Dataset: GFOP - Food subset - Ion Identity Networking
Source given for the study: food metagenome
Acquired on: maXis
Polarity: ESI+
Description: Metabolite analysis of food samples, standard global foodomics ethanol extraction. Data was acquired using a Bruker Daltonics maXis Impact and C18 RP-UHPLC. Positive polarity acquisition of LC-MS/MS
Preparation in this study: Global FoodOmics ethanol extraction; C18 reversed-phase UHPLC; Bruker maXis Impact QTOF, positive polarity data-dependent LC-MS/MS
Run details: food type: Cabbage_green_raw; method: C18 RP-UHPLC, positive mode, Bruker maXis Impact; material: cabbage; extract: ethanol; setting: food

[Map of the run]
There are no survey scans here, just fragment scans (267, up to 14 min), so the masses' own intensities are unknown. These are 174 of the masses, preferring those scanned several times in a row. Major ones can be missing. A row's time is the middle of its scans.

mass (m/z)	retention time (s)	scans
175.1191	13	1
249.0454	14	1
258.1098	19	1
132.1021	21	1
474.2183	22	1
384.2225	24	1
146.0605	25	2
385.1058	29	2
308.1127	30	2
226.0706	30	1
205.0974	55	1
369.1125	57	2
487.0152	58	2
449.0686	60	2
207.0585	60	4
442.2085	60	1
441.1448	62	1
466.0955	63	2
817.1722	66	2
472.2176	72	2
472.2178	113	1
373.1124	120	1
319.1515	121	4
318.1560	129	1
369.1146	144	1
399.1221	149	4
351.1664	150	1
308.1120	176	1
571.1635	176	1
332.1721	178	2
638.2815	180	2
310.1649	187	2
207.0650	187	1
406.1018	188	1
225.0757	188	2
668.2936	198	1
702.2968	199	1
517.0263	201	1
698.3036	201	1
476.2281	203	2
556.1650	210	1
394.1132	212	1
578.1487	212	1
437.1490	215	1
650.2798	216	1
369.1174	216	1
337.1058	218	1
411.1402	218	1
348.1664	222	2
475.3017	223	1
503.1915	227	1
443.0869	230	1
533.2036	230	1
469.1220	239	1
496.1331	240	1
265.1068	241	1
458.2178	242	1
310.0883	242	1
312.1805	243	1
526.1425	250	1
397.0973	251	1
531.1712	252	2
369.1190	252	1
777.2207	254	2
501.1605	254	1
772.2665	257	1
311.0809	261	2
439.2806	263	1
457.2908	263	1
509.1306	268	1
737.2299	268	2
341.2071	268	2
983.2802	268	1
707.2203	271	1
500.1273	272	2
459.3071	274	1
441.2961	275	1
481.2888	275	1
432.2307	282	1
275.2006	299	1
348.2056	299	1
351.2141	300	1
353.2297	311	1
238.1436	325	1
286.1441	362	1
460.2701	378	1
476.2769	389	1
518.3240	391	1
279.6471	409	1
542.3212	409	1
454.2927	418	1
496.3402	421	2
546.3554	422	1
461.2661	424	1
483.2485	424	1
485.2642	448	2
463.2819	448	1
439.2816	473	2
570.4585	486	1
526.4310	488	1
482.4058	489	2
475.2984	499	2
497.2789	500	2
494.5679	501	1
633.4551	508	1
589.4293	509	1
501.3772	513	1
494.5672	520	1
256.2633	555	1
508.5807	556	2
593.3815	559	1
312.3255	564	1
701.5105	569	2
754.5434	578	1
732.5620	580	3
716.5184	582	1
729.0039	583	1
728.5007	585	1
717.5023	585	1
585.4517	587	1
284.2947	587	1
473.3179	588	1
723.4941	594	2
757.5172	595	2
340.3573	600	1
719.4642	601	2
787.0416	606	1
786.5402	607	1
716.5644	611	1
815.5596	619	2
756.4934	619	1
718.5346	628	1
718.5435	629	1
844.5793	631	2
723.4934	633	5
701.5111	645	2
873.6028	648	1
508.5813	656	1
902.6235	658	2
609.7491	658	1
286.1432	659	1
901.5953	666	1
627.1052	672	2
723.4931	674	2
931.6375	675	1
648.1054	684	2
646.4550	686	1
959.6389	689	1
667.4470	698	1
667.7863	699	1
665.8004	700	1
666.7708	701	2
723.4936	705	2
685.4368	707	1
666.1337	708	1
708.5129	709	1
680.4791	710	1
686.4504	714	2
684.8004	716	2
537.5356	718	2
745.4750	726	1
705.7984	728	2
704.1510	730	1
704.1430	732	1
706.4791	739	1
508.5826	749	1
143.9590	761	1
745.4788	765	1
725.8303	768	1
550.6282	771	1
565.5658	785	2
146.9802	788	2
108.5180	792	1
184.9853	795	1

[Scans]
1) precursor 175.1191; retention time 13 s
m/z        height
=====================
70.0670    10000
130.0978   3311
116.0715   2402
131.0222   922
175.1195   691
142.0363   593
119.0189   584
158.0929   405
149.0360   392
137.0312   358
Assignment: [M+H]+ of C6H14N4O2, probably Arginine, NC(N)=NCCCC(N)C(=O)O. Much of the strong signal is not assigned to this ion.

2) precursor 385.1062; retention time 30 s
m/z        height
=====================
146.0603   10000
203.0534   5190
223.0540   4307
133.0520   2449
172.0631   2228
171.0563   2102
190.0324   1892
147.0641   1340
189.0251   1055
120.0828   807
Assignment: Tentatively OCC1OC(SC(Cc2c[nH]c3cccc(O)c23)=NO)C(O)C(O)C1O or a related isomer (C16H20N2O7S, [M+H]+).
Assigned peaks:
133.0520 C8H7NO+•
146.0603 C9H8NO+
171.0563 C10H7N2O+
172.0631 C10H8N2O+•
189.0251 C10H7NOS+•
190.0324 C10H8NOS+
203.0534 C12H11OS+
223.0540 C10H11N2O2S+
Candidates for C16H20N2O7S [M+H]+, with the chance of each:
OCC1OC(SC(Cc2c[nH]c3cccc(O)c23)=NO)C(O)C(O)C1O (0.41)
OCC1OC(SC(Cc2c[nH]c3ccc(O)cc23)=NO)C(O)C(O)C1O (in silico) (0.06)
something else (0.53)

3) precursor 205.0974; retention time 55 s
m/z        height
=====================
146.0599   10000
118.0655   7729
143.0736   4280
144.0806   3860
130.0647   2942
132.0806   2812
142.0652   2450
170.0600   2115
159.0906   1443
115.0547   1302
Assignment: [M+H]+, C11H12N2O2, NC(Cc1c[nH]c2ccccc12)C(=O)O, Tryptophan [level 2]. (Organoheterocyclic compounds / Indoles and derivatives).
Assigned peaks:
115.0547 C9H7+ (C2H6N2O2 lost)
118.0655 C8H8N+ (*c1c[nH]c2ccccc12)
130.0647 C9H8N+ indolylmethyl (quinolinium)
132.0806 C9H10N+ (*Cc1c[nH]c2ccccc12)
142.0652 C10H8N+ (CH5NO2 lost)
143.0736 C10H9N+•
144.0806 C10H10N+ (CH3NO2 lost)
146.0599 C9H8NO+ (C2H5NO lost)
170.0600 C11H8NO+ (H2O + NH3 lost)

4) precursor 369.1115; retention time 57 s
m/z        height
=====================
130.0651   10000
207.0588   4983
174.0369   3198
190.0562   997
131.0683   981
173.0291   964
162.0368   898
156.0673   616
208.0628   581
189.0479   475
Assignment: [M+H]+ of C16H20N2O6S; best candidate, uncertain: 3-Indolylmethyldesulfoglucosinolate, OCC1OC(SC(Cc2c[nH]c3ccccc23)=NO)C(O)C(O)C1O.
Assigned peaks:
130.0651 C9H8N+
162.0368 C9H8NS+
174.0369 C10H8NS+
189.0479 C10H9N2S+
207.0588 C10H11N2OS+
Candidates for C16H20N2O6S [M+H]+, with the chance of each:
3-Indolylmethyldesulfoglucosinolate, OCC1OC(SC(Cc2c[nH]c3ccccc23)=NO)C(O)C(O)C1O (0.66)
something else (0.34)

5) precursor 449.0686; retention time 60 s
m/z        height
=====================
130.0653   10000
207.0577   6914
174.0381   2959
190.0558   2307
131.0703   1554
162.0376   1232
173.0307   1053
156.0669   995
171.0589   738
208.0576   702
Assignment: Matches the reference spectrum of Indolylmethyl glucosinolate. Formula C16H20N2O9S2, ion [M+H]+, structure S(C(Cc1c[nH]c2ccccc12)=NOS(=O)(=O)O)C1OC(CO)C(O)C(O)C1O. Belongs to Organic oxygen compounds / Organooxygen compounds.
Assigned peaks:
130.0653 C9H8N+ indolylmethyl (quinolinium)
162.0376 C9H8NS+
174.0381 C10H8NS+
190.0558 C10H10N2S+•

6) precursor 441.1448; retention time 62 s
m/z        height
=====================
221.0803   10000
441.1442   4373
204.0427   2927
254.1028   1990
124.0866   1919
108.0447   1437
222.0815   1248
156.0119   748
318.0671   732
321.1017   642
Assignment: [M+H]+ of C18H24N4O7S, probably Cc1cc(C)nc(NS(=O)(=O)c2ccc(NC3OC(CO)C(O)C(O)C3O)cc2)n1. Likely class: Benzene and substituted derivatives. A better scan would help confirm this.
Assigned peaks:
108.0447 C6H6NO+
124.0866 C6H10N3+ (*Nc1nc(C)cc(C)n1)
156.0119 C6H6NO2S+
221.0803 C12H13O4+
254.1028 C12H16NO5+ (*c1ccc(NC2OC(CO)C(O)C(O)C2O)cc1)
441.1442 C18H25N4O7S+ precursor
Candidates for C18H24N4O7S [M+H]+, with the chance of each:
Cc1cc(C)nc(NS(=O)(=O)c2ccc(NC3OC(CO)C(O)C(O)C3O)cc2)n1 (0.72)
something else (0.28)

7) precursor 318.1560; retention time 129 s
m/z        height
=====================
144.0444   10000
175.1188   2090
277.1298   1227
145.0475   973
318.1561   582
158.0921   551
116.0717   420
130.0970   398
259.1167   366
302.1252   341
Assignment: [M+H]+ of C15H19N5O3; best candidate, uncertain: N-(1H-indolyl-3-carbonyl)-arginine (2), N=C(N)NCCCC(NC(=O)c1c[nH]c2ccccc12)C(=O)O.
Assigned peaks:
144.0444 C9H6NO+
158.0921 C6H12N3O2+
175.1188 C6H15N4O2+
277.1298 C13H17N4O3+ (C2H3N lost)
318.1561 C15H20N5O3+ precursor
Candidates for C15H19N5O3 [M+H]+, with the chance of each:
N-(1H-indolyl-3-carbonyl)-arginine (2), N=C(N)NCCCC(NC(=O)c1c[nH]c2ccccc12)C(=O)O (0.54)
something else (0.46)

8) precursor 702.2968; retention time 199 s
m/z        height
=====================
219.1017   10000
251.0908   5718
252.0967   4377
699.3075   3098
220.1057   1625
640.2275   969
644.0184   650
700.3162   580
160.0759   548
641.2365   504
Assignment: Tentatively Clemastanin B, COc1cc(CC2COC(c3ccc(OC4OC(CO)C(O)C(O)C4O)c(OC)c3)C2CO)ccc1OC1OC(CO)C(O)C(O)C1O or a related isomer (C32H44O16, [M+NH4]+).
Assigned peaks:
160.0759 C10H10NO+
219.1017 C13H15O3+
251.0908 C13H15O5+
Candidates for C32H44O16 [M+NH4]+, with the chance of each:
Clemastanin B, COc1cc(CC2COC(c3ccc(OC4OC(CO)C(O)C(O)C4O)c(OC)c3)C2CO)ccc1OC1OC(CO)C(O)C(O)C1O (0.43)
COc1cc(O)c2c(c1)CC(CO)C(COC1OC(CO)C(O)C(O)C1OC1OC(CO)C(O)C(O)C1O)C2c1ccc(O)c(OC)c1 (0.03)
something else (0.54)

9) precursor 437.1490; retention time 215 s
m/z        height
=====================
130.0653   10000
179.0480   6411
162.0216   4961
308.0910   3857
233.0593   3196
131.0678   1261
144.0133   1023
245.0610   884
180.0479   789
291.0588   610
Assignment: Level 3: C19H24N4O6S | [M+H]+ | C(NC(CCC(=O)NC(CS)C(=O)NCC(=O)O)C(=O)O)c1c[nH]c2ccccc12 or isomer.
Assigned peaks:
130.0653 C9H8N+
162.0216 C5H8NO3S+
179.0480 C5H11N2O3S+
291.0588 C17H11N2OS+

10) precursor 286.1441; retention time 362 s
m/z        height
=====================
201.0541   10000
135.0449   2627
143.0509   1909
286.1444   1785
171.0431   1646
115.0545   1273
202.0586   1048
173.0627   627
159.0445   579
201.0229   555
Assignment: Piperine, C17H19NO3, [M+H]+, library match (level 2). SMILES O=C(C=CC=Cc1ccc2c(c1)OCO2)N1CCCCC1. Compound class: Alkaloids and derivatives.
Assigned peaks:
115.0545 C9H7+
135.0449 C8H7O2+
159.0445 C10H7O2+
201.0541 C12H9O3+ (*C(=O)C=CC=Cc1ccc2c(c1)OCO2)
286.1444 C17H20NO3+ precursor

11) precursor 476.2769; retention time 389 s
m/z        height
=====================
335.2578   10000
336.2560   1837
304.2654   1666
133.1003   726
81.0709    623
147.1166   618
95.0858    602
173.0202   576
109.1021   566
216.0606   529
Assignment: LPE 18:3, C23H42NO7P, [M+H]+; lysophosphatidylethanolamine by its class-specific fragments. The chain is known only by its carbons and double bonds.
Assigned peaks:
95.0858 C7H11+
109.1021 C8H13+
133.1003 C10H13+
147.1166 C11H15+
173.0202 C3H10O6P+
335.2578 C21H35O3+

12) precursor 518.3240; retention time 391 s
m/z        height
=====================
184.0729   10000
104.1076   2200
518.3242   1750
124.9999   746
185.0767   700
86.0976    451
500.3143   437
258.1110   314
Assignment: lysophosphatidylcholine; LPC 18:3; C26H48NO7P; [M+H]+.
Assigned peaks:
104.1076 C5H14NO+
124.9999 C2H6O4P+
184.0729 C5H15NO4P+
500.3143 C26H47NO6P+ (H2O lost)
518.3242 C26H49NO7P+ precursor

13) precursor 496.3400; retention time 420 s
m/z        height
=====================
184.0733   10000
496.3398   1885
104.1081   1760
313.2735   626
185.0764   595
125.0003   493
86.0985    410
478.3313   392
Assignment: Lipid: LPC 16:0 (C24H50NO7P, [M+H]+).
Assigned peaks:
125.0003 C2H6O4P+
184.0733 C5H15NO4P+
313.2735 C19H37O3+
496.3398 C24H51NO7P+ precursor

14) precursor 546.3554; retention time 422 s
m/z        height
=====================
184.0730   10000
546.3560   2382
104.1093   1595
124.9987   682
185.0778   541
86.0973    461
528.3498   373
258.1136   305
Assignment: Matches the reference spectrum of LPC 20:3: C28H52NO7P, ion [M+H]+. Belongs to lysophosphatidylcholine.
Assigned peaks:
184.0730 C5H15NO4P+
258.1136 C15H16NO3+
546.3560 C28H53NO7P+ precursor

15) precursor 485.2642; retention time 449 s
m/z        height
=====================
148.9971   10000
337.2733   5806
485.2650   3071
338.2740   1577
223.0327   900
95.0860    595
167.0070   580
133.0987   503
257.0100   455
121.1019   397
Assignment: Tentatively CCCCCC=CCC=CCCCCCCCC(=O)OCC(O)COP(=O)(O)OCC or a related isomer (C23H43O7P, [M+Na]+). Likely class: Glycerophospholipids.
Assigned peaks:
95.0860 C7H11+
148.9971 C2H7NaO4P+
337.2733 C21H37O3+
485.2650 C23H43NaO7P+ precursor
Candidates for C23H43O7P [M+Na]+, with the chance of each:
CCCCCC=CCC=CCCCCCCCC(=O)OCC(O)COP(=O)(O)OCC (0.35)
CCCCCC=CCC=CCCCCCCCC(=O)OCC(O)COP(=O)(OC)OC (in silico) (0.07)
something else (0.58)

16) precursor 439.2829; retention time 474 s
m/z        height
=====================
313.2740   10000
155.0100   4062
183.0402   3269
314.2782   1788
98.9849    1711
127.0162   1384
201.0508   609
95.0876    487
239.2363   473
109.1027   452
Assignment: Tentatively CCCCCCCCCCCCCCCC(=O)OCC(O)COP(=O)(O)OCC or a related isomer (C21H43O7P, [M+H]+). Likely class: Glycerophospholipids.
Assigned peaks:
98.9849 H4O4P+
127.0162 C2H8O4P+
155.0100 C3H8O5P+
239.2363 C16H31O+
313.2740 C19H37O3+

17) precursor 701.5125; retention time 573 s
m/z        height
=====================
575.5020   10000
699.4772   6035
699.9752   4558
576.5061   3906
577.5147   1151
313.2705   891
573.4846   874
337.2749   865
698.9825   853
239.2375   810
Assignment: Tentatively 1-palmitoyl-2-linoleoyl-glycero-3-phosphoethanol, CCCCCC=CCC=CCCCCCCCC(=O)OC(COC(=O)CCCCCCCCCCCCCCC)COP(=O)(O)OCC or a related isomer (C39H73O8P, [M+H]+).

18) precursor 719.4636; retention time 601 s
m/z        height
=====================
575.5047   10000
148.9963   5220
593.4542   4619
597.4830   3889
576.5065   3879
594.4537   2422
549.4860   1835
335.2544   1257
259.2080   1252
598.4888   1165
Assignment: Probably PA 36:4, C39H69O8P, as [M+Na]+. Another ion of the same compound would help confirm this.
Assigned peaks:
335.2544 C19H36NaO3+
575.5047 C37H67O4+

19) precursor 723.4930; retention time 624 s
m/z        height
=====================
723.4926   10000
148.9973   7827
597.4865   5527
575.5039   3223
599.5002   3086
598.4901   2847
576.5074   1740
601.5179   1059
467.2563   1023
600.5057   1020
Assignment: Tentatively CCCCCC=CCC=CCCCCCCCC(=O)OCC(COP(=O)(O)OCC)OC(=O)CCCCCCCCCCCCCCC or a related isomer (C39H73O8P, [M+Na]+). Likely class: Glycerophospholipids.
Assigned peaks:
148.9973 C2H7NaO4P+
575.5039 C37H67O4+
599.5002 C37H68NaO4+
601.5179 C37H70NaO4+
723.4926 C39H73NaO8P+ precursor

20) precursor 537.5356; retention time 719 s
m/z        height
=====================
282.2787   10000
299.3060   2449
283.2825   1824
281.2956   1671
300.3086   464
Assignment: Tentatively N-[2-(hexadecanoylamino)ethyl]hexadecanamide, CCCCCCCCCCCCCCCC(=O)NCCNC(=O)CCCCCCCCCCCCCCC or a related isomer (C34H68N2O2, [M+H]+). Likely class: Fatty Acyls.
Assigned peaks:
281.2956 C18H37N2+
282.2787 C18H36NO+
299.3060 C18H39N2O+

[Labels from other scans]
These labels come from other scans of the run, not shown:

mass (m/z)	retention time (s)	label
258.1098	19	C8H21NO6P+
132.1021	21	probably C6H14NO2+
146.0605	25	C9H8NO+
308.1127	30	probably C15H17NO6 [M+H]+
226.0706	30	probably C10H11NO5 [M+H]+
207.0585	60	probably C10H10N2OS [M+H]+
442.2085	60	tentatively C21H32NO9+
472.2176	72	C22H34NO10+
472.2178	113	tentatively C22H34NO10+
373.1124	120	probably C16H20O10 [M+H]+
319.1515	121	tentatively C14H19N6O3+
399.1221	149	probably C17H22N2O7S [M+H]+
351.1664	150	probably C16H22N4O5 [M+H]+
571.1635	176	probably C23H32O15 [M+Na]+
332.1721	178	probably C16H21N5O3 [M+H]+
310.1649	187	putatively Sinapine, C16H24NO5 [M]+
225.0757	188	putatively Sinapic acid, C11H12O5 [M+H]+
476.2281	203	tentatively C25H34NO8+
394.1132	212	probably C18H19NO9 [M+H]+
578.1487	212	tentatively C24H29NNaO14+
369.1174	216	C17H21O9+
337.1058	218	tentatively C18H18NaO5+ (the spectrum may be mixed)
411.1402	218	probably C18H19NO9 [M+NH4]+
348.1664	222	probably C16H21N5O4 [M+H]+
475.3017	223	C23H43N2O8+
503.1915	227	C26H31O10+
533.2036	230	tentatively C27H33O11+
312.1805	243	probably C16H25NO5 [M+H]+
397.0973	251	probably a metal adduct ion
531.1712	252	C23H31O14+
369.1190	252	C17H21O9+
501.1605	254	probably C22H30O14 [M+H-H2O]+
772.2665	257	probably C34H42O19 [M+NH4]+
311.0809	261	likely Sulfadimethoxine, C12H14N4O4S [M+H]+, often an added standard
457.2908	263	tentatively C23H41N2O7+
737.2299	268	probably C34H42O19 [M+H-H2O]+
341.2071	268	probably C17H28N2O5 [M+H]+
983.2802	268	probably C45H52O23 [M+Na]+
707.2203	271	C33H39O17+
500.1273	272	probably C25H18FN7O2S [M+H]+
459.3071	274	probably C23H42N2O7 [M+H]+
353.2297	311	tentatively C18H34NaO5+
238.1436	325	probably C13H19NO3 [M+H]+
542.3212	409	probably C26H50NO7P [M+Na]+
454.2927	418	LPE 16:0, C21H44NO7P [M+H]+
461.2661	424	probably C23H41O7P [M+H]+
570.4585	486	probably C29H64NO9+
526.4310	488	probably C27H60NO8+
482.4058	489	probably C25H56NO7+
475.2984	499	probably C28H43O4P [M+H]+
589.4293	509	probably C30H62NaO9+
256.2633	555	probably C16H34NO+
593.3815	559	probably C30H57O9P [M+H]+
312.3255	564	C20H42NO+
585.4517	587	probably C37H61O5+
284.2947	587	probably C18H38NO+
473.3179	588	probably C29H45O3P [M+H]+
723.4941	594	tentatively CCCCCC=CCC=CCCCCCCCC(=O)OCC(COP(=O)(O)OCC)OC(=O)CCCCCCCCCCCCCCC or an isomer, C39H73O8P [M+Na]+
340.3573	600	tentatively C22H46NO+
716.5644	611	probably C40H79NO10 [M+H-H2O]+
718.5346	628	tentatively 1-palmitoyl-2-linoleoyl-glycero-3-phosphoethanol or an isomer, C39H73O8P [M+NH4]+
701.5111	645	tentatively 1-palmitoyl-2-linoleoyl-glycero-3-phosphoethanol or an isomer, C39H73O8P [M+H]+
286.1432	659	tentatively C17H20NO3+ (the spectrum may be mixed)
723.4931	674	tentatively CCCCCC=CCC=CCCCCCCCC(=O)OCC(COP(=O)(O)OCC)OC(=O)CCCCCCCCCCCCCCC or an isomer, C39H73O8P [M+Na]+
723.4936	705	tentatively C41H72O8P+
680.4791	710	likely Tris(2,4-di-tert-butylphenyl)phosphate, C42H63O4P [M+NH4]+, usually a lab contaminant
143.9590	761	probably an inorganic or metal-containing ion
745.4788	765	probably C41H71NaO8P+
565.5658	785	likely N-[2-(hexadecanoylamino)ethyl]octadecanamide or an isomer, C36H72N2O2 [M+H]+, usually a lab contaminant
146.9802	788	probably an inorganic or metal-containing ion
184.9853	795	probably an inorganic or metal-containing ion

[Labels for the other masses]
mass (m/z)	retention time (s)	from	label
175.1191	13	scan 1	likely Arginine, C6H14N4O2 [M+H]+ (the spectrum may be mixed)
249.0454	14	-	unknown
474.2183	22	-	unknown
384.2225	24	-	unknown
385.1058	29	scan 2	tentatively OCC1OC(SC(Cc2c[nH]c3cccc(O)c23)=NO)C(O)C(O)C1O or an isomer, C16H20N2O7S [M+H]+
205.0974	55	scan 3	putatively Tryptophan, C11H12N2O2 [M+H]+
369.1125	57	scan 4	tentatively 3-Indolylmethyldesulfoglucosinolate, C16H20N2O6S [M+H]+
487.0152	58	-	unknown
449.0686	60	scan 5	putatively Indolylmethyl glucosinolate, C16H20N2O9S2 [M+H]+
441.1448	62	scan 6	likely Cc1cc(C)nc(NS(=O)(=O)c2ccc(NC3OC(CO)C(O)C(O)C3O)cc2)n1, C18H24N4O7S [M+H]+
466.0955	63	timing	probably [M+NH4]+ of the molecule that gives 449.0686 (putatively Indolylmethyl glucosinolate)
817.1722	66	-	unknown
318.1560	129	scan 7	tentatively N-(1H-indolyl-3-carbonyl)-arginine (2), C15H19N5O3 [M+H]+
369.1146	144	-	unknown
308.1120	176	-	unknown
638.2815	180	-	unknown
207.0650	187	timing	probably [M+H-H2O]+ of the molecule that gives 225.0757 (putatively Sinapic acid)
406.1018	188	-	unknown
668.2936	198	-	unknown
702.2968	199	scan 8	tentatively Clemastanin B or an isomer, C32H44O16 [M+NH4]+
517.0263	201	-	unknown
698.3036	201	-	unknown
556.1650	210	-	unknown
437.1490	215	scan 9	tentatively O=C(O)CNC(=O)C(CS)NC(=O)CCC(NCc1c[nH]c2ccccc12)C(=O)O or an isomer, C19H24N4O6S [M+H]+
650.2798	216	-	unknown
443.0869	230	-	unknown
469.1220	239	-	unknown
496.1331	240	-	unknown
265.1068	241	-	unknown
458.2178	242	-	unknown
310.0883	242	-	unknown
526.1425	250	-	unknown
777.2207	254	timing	probably [M+Na]+ of the molecule that gives 772.2665 (C34H42O19)
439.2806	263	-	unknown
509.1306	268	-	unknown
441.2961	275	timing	probably [M+H-H2O]+ of the molecule that gives 459.3071 (C23H42N2O7)
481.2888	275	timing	probably [M+Na]+ of the molecule that gives 459.3071 (C23H42N2O7)
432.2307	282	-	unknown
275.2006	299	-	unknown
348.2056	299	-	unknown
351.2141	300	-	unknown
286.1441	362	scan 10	putatively Piperine, C17H19NO3 [M+H]+
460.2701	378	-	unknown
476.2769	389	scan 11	LPE 18:3, C23H42NO7P [M+H]+
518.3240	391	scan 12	LPC 18:3, C26H48NO7P [M+H]+
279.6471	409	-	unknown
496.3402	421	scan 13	LPC 16:0, C24H50NO7P [M+H]+
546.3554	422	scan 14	putatively LPC 20:3, C28H52NO7P [M+H]+
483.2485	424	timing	probably [M+Na]+ of the molecule that gives 461.2661 (C23H41O7P)
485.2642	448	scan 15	tentatively CCCCCC=CCC=CCCCCCCCC(=O)OCC(O)COP(=O)(O)OCC or an isomer, C23H43O7P [M+Na]+
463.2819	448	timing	probably [M+H]+ of the molecule that gives 485.2642 (tentatively CCCCCC=CCC=CCCCCCCCC(=O)OCC(O)COP(=O)(O)OCC or an isomer)
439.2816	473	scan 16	tentatively CCCCCCCCCCCCCCCC(=O)OCC(O)COP(=O)(O)OCC or an isomer, C21H43O7P [M+H]+
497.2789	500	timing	probably [M+Na]+ of the molecule that gives 475.2984 (C28H43O4P)
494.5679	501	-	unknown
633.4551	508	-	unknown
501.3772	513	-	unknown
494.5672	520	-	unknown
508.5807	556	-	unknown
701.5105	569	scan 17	tentatively 1-palmitoyl-2-linoleoyl-glycero-3-phosphoethanol or an isomer, C39H73O8P [M+H]+
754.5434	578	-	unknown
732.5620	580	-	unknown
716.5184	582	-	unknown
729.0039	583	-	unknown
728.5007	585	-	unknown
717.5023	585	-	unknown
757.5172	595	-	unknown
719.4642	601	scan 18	likely PA 36:4, C39H69O8P [M+Na]+
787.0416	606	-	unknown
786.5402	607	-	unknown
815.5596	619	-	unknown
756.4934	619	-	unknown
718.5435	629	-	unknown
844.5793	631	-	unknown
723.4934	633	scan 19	tentatively CCCCCC=CCC=CCCCCCCCC(=O)OCC(COP(=O)(O)OCC)OC(=O)CCCCCCCCCCCCCCC or an isomer, C39H73O8P [M+Na]+
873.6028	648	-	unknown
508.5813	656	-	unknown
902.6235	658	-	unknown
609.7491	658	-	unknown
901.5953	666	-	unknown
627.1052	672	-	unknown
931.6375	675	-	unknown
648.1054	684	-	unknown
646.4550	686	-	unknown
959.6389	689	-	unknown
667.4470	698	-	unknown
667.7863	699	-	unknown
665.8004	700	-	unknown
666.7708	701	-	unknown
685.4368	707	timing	probably [M+Na]+ of the molecule that gives 680.4791 (likely Tris(2,4-di-tert-butylphenyl)phosphate), usually a lab contaminant
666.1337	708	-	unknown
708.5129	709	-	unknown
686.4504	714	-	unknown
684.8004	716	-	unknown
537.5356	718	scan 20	tentatively N-[2-(hexadecanoylamino)ethyl]hexadecanamide or an isomer, C34H68N2O2 [M+H]+, usually a lab contaminant
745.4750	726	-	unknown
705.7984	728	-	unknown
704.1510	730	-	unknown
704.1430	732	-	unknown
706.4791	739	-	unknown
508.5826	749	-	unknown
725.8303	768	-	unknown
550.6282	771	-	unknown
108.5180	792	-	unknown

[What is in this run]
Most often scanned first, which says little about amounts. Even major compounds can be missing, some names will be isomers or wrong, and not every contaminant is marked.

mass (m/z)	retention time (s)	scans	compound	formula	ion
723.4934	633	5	tentatively CCCCCC=CCC=CCCCCCCCC(=O)OCC(COP(=O)(O)OCC)OC(=O)CCCCCCCCCCCCCCC or an isomer	C39H73O8P	[M+Na]+
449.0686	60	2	putatively Indolylmethyl glucosinolate	C16H20N2O9S2	[M+H]+
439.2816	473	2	tentatively CCCCCCCCCCCCCCCC(=O)OCC(O)COP(=O)(O)OCC or an isomer	C21H43O7P	[M+H]+
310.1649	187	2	putatively Sinapine	C16H24NO5	[M]+
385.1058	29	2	tentatively OCC1OC(SC(Cc2c[nH]c3cccc(O)c23)=NO)C(O)C(O)C1O or an isomer	C16H20N2O7S	[M+H]+
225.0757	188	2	putatively Sinapic acid	C11H12O5	[M+H]+
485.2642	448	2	tentatively CCCCCC=CCC=CCCCCCCCC(=O)OCC(O)COP(=O)(O)OCC or an isomer	C23H43O7P	[M+Na]+
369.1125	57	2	tentatively 3-Indolylmethyldesulfoglucosinolate	C16H20N2O6S	[M+H]+
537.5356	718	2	tentatively N-[2-(hexadecanoylamino)ethyl]hexadecanamide or an isomer, usually a lab contaminant	C34H68N2O2	[M+H]+
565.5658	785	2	likely N-[2-(hexadecanoylamino)ethyl]octadecanamide or an isomer, usually a lab contaminant	C36H72N2O2	[M+H]+
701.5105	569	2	tentatively 1-palmitoyl-2-linoleoyl-glycero-3-phosphoethanol or an isomer	C39H73O8P	[M+H]+
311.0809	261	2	likely Sulfadimethoxine, often an added standard	C12H14N4O4S	[M+H]+
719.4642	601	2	likely PA 36:4	C39H69O8P	[M+Na]+
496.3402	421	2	LPC 16:0	C24H50NO7P	[M+H]+
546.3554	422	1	putatively LPC 20:3	C28H52NO7P	[M+H]+
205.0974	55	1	putatively Tryptophan	C11H12N2O2	[M+H]+
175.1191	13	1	likely Arginine (the spectrum may be mixed)	C6H14N4O2	[M+H]+
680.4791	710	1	likely Tris(2,4-di-tert-butylphenyl)phosphate, usually a lab contaminant	C42H63O4P	[M+NH4]+
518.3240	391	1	LPC 18:3	C26H48NO7P	[M+H]+
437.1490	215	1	tentatively O=C(O)CNC(=O)C(CS)NC(=O)CCC(NCc1c[nH]c2ccccc12)C(=O)O or an isomer	C19H24N4O6S	[M+H]+
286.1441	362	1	putatively Piperine	C17H19NO3	[M+H]+
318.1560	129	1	tentatively N-(1H-indolyl-3-carbonyl)-arginine (2)	C15H19N5O3	[M+H]+
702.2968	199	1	tentatively Clemastanin B or an isomer	C32H44O16	[M+NH4]+
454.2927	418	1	LPE 16:0	C21H44NO7P	[M+H]+
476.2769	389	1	LPE 18:3	C23H42NO7P	[M+H]+
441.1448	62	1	likely Cc1cc(C)nc(NS(=O)(=O)c2ccc(NC3OC(CO)C(O)C(O)C3O)cc2)n1	C18H24N4O7S	[M+H]+